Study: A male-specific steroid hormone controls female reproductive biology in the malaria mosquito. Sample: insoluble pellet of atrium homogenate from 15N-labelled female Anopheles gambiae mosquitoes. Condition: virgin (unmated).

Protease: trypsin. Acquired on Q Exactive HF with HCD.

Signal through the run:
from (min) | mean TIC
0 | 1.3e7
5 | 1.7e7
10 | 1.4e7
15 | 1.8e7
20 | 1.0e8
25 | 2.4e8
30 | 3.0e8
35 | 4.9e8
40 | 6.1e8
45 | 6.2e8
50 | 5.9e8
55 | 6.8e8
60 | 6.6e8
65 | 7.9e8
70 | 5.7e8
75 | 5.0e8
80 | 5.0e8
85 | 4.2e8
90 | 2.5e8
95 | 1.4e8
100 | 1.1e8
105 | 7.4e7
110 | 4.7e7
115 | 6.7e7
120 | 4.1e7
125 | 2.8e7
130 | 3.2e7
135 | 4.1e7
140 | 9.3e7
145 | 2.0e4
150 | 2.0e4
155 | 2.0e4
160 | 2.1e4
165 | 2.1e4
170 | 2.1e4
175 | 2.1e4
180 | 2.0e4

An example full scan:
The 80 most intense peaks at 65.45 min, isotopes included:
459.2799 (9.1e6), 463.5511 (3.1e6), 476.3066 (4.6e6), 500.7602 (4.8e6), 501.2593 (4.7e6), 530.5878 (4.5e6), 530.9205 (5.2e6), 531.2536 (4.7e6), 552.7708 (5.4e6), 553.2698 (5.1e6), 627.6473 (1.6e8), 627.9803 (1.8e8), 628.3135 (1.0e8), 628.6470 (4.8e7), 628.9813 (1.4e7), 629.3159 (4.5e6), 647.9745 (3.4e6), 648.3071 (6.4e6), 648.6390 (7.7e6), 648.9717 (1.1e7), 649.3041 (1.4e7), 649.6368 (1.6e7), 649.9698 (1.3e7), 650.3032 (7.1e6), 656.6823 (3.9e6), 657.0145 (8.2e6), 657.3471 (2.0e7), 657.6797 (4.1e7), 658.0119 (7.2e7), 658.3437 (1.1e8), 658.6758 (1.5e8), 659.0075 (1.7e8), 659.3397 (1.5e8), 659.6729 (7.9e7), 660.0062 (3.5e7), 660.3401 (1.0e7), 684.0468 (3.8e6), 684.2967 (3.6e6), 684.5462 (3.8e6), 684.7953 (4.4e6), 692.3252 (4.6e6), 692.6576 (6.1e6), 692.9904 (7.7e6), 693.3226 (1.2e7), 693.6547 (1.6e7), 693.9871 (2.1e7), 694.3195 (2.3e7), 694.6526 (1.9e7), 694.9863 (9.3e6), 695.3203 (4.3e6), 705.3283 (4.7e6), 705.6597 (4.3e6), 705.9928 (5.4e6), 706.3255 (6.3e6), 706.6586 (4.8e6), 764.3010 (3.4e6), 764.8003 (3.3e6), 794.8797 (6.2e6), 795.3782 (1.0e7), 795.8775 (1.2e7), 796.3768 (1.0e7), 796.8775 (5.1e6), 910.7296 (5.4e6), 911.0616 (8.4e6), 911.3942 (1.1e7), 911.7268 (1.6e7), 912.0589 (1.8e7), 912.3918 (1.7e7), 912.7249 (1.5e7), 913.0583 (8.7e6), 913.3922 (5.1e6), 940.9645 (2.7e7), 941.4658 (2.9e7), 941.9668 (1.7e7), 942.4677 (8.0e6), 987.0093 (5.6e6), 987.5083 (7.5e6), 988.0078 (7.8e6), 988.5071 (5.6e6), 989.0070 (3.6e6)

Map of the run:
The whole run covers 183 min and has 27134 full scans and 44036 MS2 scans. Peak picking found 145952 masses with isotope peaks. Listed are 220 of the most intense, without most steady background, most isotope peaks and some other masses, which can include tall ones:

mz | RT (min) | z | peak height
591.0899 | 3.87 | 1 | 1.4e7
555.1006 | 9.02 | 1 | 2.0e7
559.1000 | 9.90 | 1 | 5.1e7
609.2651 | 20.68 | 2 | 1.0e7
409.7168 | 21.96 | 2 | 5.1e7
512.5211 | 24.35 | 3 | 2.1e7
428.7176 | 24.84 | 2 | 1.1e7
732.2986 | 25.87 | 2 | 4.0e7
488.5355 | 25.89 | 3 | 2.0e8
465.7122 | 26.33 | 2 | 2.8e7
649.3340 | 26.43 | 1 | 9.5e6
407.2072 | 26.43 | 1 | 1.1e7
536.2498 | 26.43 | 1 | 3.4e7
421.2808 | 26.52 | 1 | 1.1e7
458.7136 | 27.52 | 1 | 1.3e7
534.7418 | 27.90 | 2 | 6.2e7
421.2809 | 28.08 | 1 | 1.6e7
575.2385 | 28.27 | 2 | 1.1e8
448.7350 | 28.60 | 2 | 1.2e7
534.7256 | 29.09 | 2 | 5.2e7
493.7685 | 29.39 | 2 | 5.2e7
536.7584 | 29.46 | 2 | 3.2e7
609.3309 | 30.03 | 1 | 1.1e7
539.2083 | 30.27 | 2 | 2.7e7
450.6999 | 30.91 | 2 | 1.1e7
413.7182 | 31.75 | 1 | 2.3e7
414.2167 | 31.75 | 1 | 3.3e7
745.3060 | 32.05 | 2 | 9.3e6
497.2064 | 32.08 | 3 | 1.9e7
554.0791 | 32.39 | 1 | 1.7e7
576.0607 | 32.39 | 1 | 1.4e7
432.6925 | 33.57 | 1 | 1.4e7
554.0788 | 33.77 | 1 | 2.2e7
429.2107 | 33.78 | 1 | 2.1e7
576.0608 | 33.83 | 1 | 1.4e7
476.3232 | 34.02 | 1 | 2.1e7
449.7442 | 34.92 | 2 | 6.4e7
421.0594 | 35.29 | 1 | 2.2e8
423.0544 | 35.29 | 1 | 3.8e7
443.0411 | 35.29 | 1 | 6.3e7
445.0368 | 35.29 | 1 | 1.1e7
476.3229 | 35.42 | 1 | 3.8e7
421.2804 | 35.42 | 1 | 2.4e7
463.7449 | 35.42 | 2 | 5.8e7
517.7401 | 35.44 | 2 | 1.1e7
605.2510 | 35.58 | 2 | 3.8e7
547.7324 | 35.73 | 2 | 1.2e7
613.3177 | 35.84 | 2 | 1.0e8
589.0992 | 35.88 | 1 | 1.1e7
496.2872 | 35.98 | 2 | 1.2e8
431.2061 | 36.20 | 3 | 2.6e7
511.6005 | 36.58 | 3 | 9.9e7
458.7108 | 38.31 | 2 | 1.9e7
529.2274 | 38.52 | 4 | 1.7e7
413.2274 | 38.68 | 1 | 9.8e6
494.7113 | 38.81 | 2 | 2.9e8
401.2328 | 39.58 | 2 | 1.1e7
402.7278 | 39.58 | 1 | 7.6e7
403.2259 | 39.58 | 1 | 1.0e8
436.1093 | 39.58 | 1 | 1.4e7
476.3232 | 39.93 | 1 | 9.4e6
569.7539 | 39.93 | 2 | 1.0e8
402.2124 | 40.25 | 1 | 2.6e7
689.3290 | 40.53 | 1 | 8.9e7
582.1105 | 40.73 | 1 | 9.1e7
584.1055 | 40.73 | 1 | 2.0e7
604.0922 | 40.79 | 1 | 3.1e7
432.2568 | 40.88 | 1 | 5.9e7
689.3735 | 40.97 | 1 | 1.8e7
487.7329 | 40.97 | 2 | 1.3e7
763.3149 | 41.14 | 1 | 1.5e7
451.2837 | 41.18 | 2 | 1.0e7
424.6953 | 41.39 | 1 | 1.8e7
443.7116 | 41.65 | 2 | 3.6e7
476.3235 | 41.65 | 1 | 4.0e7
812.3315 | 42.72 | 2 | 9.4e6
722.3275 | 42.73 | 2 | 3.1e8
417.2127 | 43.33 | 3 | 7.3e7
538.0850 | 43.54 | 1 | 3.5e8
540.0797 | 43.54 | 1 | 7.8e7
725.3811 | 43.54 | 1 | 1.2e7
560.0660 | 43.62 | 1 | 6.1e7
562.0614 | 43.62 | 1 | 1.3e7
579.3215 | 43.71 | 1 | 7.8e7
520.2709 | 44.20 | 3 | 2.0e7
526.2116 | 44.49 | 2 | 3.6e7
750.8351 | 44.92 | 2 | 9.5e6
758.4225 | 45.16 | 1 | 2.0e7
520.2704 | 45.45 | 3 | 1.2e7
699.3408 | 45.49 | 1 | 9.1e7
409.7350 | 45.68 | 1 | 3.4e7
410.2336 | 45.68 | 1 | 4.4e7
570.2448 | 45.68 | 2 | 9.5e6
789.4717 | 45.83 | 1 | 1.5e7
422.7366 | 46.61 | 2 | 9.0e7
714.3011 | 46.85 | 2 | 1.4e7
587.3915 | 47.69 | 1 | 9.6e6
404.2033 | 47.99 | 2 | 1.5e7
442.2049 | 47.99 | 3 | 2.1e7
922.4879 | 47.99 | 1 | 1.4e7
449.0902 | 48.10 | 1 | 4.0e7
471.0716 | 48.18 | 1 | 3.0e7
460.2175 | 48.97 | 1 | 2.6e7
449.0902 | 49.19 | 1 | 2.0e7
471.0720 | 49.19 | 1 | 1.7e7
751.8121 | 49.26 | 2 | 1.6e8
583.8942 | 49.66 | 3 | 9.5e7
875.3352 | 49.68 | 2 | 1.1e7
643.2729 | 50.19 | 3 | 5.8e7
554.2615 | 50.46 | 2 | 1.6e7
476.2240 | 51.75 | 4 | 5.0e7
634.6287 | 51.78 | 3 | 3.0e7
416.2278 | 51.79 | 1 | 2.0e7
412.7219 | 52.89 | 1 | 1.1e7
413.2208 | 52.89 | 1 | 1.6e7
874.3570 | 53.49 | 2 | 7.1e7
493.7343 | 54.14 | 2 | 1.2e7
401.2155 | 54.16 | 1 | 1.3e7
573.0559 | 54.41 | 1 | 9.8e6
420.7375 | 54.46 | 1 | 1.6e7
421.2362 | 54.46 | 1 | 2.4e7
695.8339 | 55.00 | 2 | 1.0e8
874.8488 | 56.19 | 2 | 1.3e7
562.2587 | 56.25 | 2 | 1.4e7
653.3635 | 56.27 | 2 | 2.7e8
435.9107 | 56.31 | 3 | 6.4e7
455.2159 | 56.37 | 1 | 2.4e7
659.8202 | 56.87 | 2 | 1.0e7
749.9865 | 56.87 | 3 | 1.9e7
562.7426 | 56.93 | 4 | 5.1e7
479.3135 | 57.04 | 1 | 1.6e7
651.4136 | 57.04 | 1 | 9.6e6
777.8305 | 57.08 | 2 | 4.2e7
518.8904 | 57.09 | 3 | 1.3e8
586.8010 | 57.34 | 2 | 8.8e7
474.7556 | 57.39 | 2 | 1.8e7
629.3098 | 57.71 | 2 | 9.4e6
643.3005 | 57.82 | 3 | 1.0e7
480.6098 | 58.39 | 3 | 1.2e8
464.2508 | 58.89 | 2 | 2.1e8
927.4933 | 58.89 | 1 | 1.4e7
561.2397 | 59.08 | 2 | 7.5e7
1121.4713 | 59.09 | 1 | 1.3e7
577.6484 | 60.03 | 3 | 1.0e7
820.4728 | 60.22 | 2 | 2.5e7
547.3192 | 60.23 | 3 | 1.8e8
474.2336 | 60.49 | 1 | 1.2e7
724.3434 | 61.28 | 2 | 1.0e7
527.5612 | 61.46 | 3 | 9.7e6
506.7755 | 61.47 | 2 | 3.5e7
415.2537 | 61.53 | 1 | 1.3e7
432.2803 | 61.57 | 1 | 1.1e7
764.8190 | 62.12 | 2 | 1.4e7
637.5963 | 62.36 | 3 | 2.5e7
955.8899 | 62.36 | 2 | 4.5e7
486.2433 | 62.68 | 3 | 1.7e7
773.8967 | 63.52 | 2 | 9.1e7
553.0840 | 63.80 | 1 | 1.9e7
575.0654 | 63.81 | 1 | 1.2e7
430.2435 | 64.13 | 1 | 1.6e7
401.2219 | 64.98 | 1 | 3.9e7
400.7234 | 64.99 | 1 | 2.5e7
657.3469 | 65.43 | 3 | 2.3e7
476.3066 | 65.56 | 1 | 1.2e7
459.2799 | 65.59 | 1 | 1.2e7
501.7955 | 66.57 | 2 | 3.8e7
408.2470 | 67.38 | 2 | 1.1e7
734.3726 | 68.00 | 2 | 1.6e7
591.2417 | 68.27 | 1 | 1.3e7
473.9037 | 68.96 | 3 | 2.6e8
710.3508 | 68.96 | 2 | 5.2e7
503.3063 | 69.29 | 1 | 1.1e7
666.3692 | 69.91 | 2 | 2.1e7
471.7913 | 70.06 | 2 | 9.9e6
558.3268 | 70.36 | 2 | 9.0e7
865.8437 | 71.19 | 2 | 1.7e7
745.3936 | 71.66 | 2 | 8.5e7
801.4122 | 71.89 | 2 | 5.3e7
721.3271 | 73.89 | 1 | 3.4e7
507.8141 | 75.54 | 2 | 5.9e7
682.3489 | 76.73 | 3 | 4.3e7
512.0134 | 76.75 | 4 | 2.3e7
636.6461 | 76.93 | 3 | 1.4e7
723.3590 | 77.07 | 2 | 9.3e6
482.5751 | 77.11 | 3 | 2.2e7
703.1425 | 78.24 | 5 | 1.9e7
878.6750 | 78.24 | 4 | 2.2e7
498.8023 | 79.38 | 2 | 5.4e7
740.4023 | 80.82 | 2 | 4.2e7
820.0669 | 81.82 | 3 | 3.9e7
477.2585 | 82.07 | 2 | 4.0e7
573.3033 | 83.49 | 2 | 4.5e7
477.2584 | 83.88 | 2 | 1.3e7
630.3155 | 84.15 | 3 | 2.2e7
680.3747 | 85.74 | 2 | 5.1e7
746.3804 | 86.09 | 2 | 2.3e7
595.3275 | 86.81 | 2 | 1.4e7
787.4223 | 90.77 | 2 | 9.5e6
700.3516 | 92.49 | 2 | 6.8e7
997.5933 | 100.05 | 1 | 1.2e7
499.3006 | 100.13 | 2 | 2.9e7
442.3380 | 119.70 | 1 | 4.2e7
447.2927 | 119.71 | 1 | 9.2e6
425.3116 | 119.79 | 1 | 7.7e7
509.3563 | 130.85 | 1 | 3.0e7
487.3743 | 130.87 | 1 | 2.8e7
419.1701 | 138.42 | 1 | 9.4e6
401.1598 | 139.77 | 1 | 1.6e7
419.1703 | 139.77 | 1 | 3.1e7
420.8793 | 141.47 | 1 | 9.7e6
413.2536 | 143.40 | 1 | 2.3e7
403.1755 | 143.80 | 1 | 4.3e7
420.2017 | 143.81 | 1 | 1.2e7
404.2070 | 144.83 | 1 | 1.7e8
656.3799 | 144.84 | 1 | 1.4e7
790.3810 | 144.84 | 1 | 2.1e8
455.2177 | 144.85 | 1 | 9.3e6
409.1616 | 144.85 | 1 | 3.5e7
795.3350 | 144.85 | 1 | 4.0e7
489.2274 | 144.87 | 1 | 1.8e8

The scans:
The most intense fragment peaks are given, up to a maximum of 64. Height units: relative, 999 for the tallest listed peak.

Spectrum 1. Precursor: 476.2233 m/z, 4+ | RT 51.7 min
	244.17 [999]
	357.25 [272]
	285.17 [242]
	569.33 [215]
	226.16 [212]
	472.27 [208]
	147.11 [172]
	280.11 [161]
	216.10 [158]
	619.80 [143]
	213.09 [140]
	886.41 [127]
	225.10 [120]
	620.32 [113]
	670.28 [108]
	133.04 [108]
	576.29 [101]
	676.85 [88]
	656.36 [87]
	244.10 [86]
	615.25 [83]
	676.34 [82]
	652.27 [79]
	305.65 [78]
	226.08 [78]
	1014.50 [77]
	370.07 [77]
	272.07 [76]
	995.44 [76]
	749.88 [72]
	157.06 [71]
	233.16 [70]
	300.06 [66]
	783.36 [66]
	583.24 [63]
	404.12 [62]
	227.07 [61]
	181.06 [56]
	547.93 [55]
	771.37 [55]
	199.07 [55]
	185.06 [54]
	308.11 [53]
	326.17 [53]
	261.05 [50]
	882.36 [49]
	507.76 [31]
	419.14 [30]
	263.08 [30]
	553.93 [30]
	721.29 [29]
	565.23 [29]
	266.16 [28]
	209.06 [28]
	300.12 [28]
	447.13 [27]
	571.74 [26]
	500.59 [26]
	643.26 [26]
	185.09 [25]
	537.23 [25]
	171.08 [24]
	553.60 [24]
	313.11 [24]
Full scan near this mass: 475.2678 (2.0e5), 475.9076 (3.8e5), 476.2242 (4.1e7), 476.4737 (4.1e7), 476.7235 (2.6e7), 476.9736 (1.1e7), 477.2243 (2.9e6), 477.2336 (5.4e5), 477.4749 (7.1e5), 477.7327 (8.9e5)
Peak assignments: 244.17 y(2)+, 357.25 y(3)+, 285.17 y(5)++, 569.33 y(5)+, 226.16 y(2)-H2O+, 472.27 y(4)+, 147.11 y(1)+, 280.11 internal-C[+57.0215]F-CO, 216.10 a(2)+, 619.80 y(11)++, 213.09 internal-PD, 886.41 y(8)+, 225.10 internal-SH, 133.04 immonium C(cam), 576.29 y(10)++, 676.85 y(12)++ isotope, 656.36 y(6)+, 244.10 b(2)+, 615.25 b(10)-NH3++, 676.34 y(12)++, 226.08 b(2)-H2O+, 1014.50 y(9)+, 749.88 y(13)++, 404.12 b(3)+, 227.07 b(2)-NH3+, 308.11 internal-C[+57.0215]F, 326.17 internal-PDL, 507.76 y(9)++, 553.93 y(14)+++ isotope, 266.16 internal-HK, 300.12 internal-DSP, 185.09 internal-SP, 553.60 y(14)+++
Top hit: NEC[+57.0215]FLSHKDDSPDLPK
Confidence in the match: almost certain, 99%
Alternative assignments: none
Protein: Albumin (ALB, P02769, Bos taurus), a common contaminant

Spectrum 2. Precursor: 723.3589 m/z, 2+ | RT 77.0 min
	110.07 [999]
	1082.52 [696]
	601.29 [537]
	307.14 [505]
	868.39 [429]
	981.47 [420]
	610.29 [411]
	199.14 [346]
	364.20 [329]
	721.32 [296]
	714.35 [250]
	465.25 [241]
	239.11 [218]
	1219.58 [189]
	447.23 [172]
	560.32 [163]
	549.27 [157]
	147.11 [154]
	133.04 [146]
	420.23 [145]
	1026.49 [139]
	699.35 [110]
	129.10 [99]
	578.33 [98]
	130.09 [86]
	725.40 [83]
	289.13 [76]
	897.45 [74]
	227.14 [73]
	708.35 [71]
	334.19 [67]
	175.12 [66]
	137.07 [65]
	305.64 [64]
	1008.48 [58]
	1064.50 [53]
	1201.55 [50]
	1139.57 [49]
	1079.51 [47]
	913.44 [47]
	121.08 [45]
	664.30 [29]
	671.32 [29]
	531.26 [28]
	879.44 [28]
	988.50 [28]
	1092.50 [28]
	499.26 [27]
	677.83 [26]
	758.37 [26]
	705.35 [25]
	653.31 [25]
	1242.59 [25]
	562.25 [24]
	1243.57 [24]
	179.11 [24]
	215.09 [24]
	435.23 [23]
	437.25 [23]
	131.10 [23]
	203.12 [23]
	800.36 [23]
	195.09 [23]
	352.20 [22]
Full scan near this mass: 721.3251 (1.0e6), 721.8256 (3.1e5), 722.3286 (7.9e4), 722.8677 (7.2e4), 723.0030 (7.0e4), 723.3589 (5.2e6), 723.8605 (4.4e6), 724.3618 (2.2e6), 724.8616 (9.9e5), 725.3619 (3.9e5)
Peak assignments: 307.14 y(2)+, 714.35 precursor-H2O++, 549.27 y(4)+, 147.11 y(1)+, 133.04 immonium C(cam), 420.23 y(3)+, 1026.49 b(9)+, 129.10 y(1)-H2O+, 130.09 y(1)-NH3+, 289.13 y(2)-H2O+, 897.45 b(8)+, 1008.48 b(9)-H2O+, 1139.57 b(10)+, 531.26 y(4)-H2O+, 879.44 b(8)-H2O+
Top hit: KTSFANFTEIC[+57.0215]K
Confidence in the match: highly likely, 90%
Alternative assignments: none
Protein: Eukaryotic translation initiation factor 2 subunit 2 (1269913, Q7QJ27)

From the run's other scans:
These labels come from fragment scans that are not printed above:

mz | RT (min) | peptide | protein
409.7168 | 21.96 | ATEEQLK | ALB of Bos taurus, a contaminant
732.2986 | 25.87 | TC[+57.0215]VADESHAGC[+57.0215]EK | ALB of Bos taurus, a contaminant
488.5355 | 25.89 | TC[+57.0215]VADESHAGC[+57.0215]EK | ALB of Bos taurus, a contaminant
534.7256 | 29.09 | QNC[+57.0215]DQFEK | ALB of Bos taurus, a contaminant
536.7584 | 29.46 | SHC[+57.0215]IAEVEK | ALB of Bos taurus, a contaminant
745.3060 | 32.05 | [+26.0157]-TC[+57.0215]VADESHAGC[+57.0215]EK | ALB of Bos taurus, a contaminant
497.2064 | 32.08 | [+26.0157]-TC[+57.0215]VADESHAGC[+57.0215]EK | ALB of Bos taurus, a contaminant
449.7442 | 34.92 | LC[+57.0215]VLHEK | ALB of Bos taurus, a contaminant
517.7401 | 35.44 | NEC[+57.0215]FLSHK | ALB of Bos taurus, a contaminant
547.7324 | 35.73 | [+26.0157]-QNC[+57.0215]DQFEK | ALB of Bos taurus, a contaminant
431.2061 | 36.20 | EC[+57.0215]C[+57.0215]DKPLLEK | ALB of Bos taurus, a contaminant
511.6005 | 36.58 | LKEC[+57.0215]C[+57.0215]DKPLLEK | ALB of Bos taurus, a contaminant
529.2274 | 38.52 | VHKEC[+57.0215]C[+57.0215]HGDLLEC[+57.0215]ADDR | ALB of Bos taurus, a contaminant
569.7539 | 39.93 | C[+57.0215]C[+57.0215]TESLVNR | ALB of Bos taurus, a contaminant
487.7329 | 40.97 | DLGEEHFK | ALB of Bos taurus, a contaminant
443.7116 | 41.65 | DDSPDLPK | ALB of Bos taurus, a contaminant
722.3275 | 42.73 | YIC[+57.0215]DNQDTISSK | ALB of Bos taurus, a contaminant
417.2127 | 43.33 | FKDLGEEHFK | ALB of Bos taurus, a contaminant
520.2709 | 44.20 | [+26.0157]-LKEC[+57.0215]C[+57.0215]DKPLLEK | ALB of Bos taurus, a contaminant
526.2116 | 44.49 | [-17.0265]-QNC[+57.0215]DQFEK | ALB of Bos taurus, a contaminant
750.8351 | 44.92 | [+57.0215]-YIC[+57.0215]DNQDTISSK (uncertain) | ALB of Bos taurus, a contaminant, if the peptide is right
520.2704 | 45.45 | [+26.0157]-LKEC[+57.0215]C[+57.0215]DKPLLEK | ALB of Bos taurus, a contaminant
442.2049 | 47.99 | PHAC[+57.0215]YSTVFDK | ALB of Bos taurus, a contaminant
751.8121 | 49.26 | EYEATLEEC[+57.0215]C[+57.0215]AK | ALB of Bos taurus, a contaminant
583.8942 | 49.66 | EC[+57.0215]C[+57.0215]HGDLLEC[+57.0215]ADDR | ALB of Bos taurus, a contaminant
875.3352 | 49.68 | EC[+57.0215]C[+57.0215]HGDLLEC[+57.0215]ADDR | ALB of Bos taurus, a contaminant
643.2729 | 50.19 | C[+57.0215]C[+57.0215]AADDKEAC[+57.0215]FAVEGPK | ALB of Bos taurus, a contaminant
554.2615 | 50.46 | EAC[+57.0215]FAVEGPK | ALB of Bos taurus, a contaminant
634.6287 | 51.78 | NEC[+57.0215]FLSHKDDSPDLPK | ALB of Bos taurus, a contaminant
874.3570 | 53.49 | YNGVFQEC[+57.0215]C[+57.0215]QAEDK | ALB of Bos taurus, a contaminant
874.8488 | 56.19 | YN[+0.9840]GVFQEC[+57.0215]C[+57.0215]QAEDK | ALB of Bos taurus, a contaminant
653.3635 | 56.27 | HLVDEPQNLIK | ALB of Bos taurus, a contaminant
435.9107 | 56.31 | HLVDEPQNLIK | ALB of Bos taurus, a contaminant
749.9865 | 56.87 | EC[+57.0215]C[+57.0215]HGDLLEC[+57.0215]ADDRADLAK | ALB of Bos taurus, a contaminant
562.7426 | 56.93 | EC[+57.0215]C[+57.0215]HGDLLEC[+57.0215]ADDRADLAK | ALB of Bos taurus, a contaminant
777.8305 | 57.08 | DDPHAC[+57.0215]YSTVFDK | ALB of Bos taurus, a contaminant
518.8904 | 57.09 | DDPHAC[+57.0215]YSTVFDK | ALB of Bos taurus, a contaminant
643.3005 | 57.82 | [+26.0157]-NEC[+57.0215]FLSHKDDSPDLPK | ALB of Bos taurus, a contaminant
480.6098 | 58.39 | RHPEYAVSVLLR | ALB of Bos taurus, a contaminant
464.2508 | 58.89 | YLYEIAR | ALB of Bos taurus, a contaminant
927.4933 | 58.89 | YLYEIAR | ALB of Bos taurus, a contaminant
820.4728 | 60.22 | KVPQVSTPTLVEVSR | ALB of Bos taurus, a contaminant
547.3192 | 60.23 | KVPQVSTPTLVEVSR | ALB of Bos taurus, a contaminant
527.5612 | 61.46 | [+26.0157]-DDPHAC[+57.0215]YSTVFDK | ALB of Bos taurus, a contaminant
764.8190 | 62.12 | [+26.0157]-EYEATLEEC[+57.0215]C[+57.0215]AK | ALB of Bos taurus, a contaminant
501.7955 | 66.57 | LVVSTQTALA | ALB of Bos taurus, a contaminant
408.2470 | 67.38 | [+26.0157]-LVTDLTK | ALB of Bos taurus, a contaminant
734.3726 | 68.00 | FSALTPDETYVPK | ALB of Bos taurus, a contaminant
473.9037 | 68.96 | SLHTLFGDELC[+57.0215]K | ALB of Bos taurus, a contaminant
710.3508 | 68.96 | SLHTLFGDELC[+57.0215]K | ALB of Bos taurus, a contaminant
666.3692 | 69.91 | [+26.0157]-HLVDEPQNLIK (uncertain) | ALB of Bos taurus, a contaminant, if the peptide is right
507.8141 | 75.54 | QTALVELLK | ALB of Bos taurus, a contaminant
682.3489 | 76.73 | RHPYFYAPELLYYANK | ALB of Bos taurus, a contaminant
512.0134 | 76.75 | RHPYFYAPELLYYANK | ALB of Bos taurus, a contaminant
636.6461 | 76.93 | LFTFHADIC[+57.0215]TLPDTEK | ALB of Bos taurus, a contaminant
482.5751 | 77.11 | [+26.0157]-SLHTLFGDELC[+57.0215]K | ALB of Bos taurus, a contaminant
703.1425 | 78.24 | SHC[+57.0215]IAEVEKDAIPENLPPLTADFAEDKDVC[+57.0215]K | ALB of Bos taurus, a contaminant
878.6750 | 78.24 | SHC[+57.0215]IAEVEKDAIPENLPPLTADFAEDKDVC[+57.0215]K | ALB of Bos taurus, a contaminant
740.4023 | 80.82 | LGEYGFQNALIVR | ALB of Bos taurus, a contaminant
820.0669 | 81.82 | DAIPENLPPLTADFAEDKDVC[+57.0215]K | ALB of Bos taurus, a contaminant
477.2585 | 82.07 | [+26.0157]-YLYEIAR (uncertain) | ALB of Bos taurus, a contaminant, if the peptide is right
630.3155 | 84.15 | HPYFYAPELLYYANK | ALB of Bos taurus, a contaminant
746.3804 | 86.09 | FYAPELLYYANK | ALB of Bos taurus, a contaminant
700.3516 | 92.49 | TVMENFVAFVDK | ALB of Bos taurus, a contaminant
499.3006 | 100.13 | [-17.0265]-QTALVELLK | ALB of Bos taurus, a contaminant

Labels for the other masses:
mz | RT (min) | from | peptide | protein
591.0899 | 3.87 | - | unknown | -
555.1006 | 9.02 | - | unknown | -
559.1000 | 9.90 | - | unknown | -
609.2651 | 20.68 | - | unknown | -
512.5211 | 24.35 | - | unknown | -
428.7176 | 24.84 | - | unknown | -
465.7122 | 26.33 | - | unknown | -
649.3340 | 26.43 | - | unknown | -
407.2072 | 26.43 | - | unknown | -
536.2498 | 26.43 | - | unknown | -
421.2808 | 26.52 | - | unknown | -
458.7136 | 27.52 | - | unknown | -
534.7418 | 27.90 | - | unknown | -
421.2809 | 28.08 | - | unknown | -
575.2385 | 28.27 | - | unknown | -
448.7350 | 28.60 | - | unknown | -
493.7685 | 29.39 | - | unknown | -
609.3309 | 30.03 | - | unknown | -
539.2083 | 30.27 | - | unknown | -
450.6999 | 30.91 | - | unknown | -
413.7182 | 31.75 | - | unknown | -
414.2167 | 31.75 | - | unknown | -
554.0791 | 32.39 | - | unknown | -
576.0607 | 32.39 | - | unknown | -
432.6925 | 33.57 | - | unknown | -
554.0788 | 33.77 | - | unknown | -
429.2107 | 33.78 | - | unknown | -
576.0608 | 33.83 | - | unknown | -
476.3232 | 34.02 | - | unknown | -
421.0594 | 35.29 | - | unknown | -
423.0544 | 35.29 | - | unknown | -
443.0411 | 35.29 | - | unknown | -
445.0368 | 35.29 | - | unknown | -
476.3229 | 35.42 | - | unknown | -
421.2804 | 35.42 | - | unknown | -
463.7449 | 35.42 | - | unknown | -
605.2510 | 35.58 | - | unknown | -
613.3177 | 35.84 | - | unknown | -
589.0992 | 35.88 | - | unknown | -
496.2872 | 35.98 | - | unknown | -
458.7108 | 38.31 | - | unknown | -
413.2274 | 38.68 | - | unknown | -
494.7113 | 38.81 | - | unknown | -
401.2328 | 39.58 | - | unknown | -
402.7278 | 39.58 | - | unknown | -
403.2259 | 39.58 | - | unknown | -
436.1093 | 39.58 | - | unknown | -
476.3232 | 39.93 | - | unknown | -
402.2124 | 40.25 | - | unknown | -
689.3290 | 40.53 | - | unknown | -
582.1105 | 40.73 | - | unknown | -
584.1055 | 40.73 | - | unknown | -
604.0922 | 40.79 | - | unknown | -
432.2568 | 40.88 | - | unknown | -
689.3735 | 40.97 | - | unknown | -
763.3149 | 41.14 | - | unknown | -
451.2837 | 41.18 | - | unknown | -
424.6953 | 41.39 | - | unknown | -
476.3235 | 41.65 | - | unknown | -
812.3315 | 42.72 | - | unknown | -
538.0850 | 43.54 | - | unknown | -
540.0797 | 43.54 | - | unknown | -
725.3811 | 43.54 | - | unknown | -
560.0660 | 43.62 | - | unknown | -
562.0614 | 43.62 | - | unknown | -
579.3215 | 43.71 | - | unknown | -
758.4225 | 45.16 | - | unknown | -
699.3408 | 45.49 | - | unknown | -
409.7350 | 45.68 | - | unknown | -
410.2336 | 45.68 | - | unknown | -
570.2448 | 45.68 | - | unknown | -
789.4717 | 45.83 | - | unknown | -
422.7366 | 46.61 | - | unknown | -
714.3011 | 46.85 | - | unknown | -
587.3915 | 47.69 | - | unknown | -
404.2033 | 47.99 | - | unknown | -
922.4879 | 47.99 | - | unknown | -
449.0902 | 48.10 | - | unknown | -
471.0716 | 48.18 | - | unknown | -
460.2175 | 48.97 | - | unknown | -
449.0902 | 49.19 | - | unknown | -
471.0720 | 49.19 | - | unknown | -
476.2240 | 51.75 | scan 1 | NEC[+57.0215]FLSHKDDSPDLPK | ALB of Bos taurus, a contaminant
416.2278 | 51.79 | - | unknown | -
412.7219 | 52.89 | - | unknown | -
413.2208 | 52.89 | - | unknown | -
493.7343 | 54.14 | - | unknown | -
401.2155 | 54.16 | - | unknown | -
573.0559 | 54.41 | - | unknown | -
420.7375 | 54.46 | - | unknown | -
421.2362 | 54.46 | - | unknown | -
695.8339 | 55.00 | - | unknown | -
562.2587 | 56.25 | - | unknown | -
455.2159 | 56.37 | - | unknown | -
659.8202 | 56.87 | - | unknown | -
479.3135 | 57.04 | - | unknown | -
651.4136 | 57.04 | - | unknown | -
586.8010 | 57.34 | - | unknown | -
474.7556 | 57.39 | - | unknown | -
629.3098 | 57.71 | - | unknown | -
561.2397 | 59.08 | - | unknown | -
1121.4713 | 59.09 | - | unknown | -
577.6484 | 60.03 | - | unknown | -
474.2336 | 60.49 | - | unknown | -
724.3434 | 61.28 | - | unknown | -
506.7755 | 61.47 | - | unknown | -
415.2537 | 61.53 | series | probably a PEG-type polymer or detergent, in a series 44.026 Da apart in neutral mass | -
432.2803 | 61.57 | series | probably a PEG-type polymer or detergent, in a series 44.026 Da apart in neutral mass | -
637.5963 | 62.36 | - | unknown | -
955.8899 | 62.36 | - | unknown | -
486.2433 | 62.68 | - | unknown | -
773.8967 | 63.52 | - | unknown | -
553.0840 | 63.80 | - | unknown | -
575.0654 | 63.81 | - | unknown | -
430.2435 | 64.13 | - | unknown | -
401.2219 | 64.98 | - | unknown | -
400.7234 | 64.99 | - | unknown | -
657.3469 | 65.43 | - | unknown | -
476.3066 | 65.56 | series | probably a PEG-type polymer or detergent, in a series 44.026 Da apart in neutral mass | -
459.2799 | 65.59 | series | probably a PEG-type polymer or detergent, in a series 44.026 Da apart in neutral mass | -
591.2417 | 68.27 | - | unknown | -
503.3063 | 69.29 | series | probably a PEG-type polymer or detergent, in a series 44.026 Da apart in neutral mass | -
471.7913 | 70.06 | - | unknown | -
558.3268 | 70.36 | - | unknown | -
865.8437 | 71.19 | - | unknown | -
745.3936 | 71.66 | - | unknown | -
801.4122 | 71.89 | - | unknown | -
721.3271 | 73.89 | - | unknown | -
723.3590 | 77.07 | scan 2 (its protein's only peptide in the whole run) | KTSFANFTEIC[+57.0215]K | Eukaryotic translation initiation factor 2 subunit 2 (Q7QJ27) (rests on one peptide)
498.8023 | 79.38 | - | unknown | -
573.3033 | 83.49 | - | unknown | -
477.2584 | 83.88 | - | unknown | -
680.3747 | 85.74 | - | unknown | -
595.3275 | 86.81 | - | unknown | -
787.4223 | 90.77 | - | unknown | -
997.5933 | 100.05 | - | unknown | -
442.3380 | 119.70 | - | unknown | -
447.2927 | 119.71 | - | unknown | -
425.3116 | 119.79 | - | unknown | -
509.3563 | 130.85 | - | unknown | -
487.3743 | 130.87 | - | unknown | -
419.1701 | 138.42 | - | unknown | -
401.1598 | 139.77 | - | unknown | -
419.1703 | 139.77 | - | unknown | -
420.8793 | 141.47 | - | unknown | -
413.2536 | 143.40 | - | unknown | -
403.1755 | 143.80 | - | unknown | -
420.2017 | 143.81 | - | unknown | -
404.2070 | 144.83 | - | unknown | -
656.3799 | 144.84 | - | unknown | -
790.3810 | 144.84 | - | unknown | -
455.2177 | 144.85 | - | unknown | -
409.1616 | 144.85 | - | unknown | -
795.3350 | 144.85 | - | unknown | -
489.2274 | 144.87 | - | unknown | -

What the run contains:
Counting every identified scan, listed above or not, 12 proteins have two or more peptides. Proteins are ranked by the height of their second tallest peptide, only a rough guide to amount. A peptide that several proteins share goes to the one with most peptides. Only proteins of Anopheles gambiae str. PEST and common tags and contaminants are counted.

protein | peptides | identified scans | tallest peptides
Albumin (ALB, P02769, Bos taurus), a common contaminant | 73 | 932 | 3.1e8 2.7e8 2.7e8
Keratin, type II cytoskeletal 1 (KRT1, P04264, Homo sapiens), a common contaminant | 14 | 51 | 8.9e6 8.7e6 7.9e6
Trypsin (P00761, Sus scrofa), a common contaminant | 4 | 16 | 1.8e8 7.8e6 4.2e6
Keratin, type I cytoskeletal 9 (KRT9, P35527, Homo sapiens), a common contaminant | 12 | 38 | 5.7e6 5.3e6 2.8e6
Keratin, type I cytoskeletal 10 (KRT10, P13645, Homo sapiens), a common contaminant | 12 | 27 | 5.5e6 4.7e6 3.3e6
Keratin, type II cytoskeletal 2 epidermal (KRT2, P35908, Homo sapiens), a common contaminant | 6 | 12 | 1.7e6 1.7e6 9.2e5
Keratin, type I cytoskeletal 14 (KRT14, P02533, Homo sapiens), a common contaminant | 6 | 9 | 2.1e6 8.2e5 7.0e5
Keratin, type II cytoskeletal 6A (KRT6A, P02538, Homo sapiens), a common contaminant | 2 | 4 | 8.6e5 7.8e5
Dermcidin (DCD, P81605, Homo sapiens), a common contaminant | 3 | 4 | 1.5e6 5.5e5 3.5e5
Keratin, type I cytoskeletal 16 (KRT16, P08779, Homo sapiens), a common contaminant | 3 | 4 | 1.0e6 4.9e5 4.7e5
Keratin, type II cytoskeletal 5 (KRT5, P13647, Homo sapiens), a common contaminant | 2 | 2 | 4.7e5 3.2e5
Uncharacterized protein (A0A1S4H2L3) | 2 | 3 | 1.3e6 0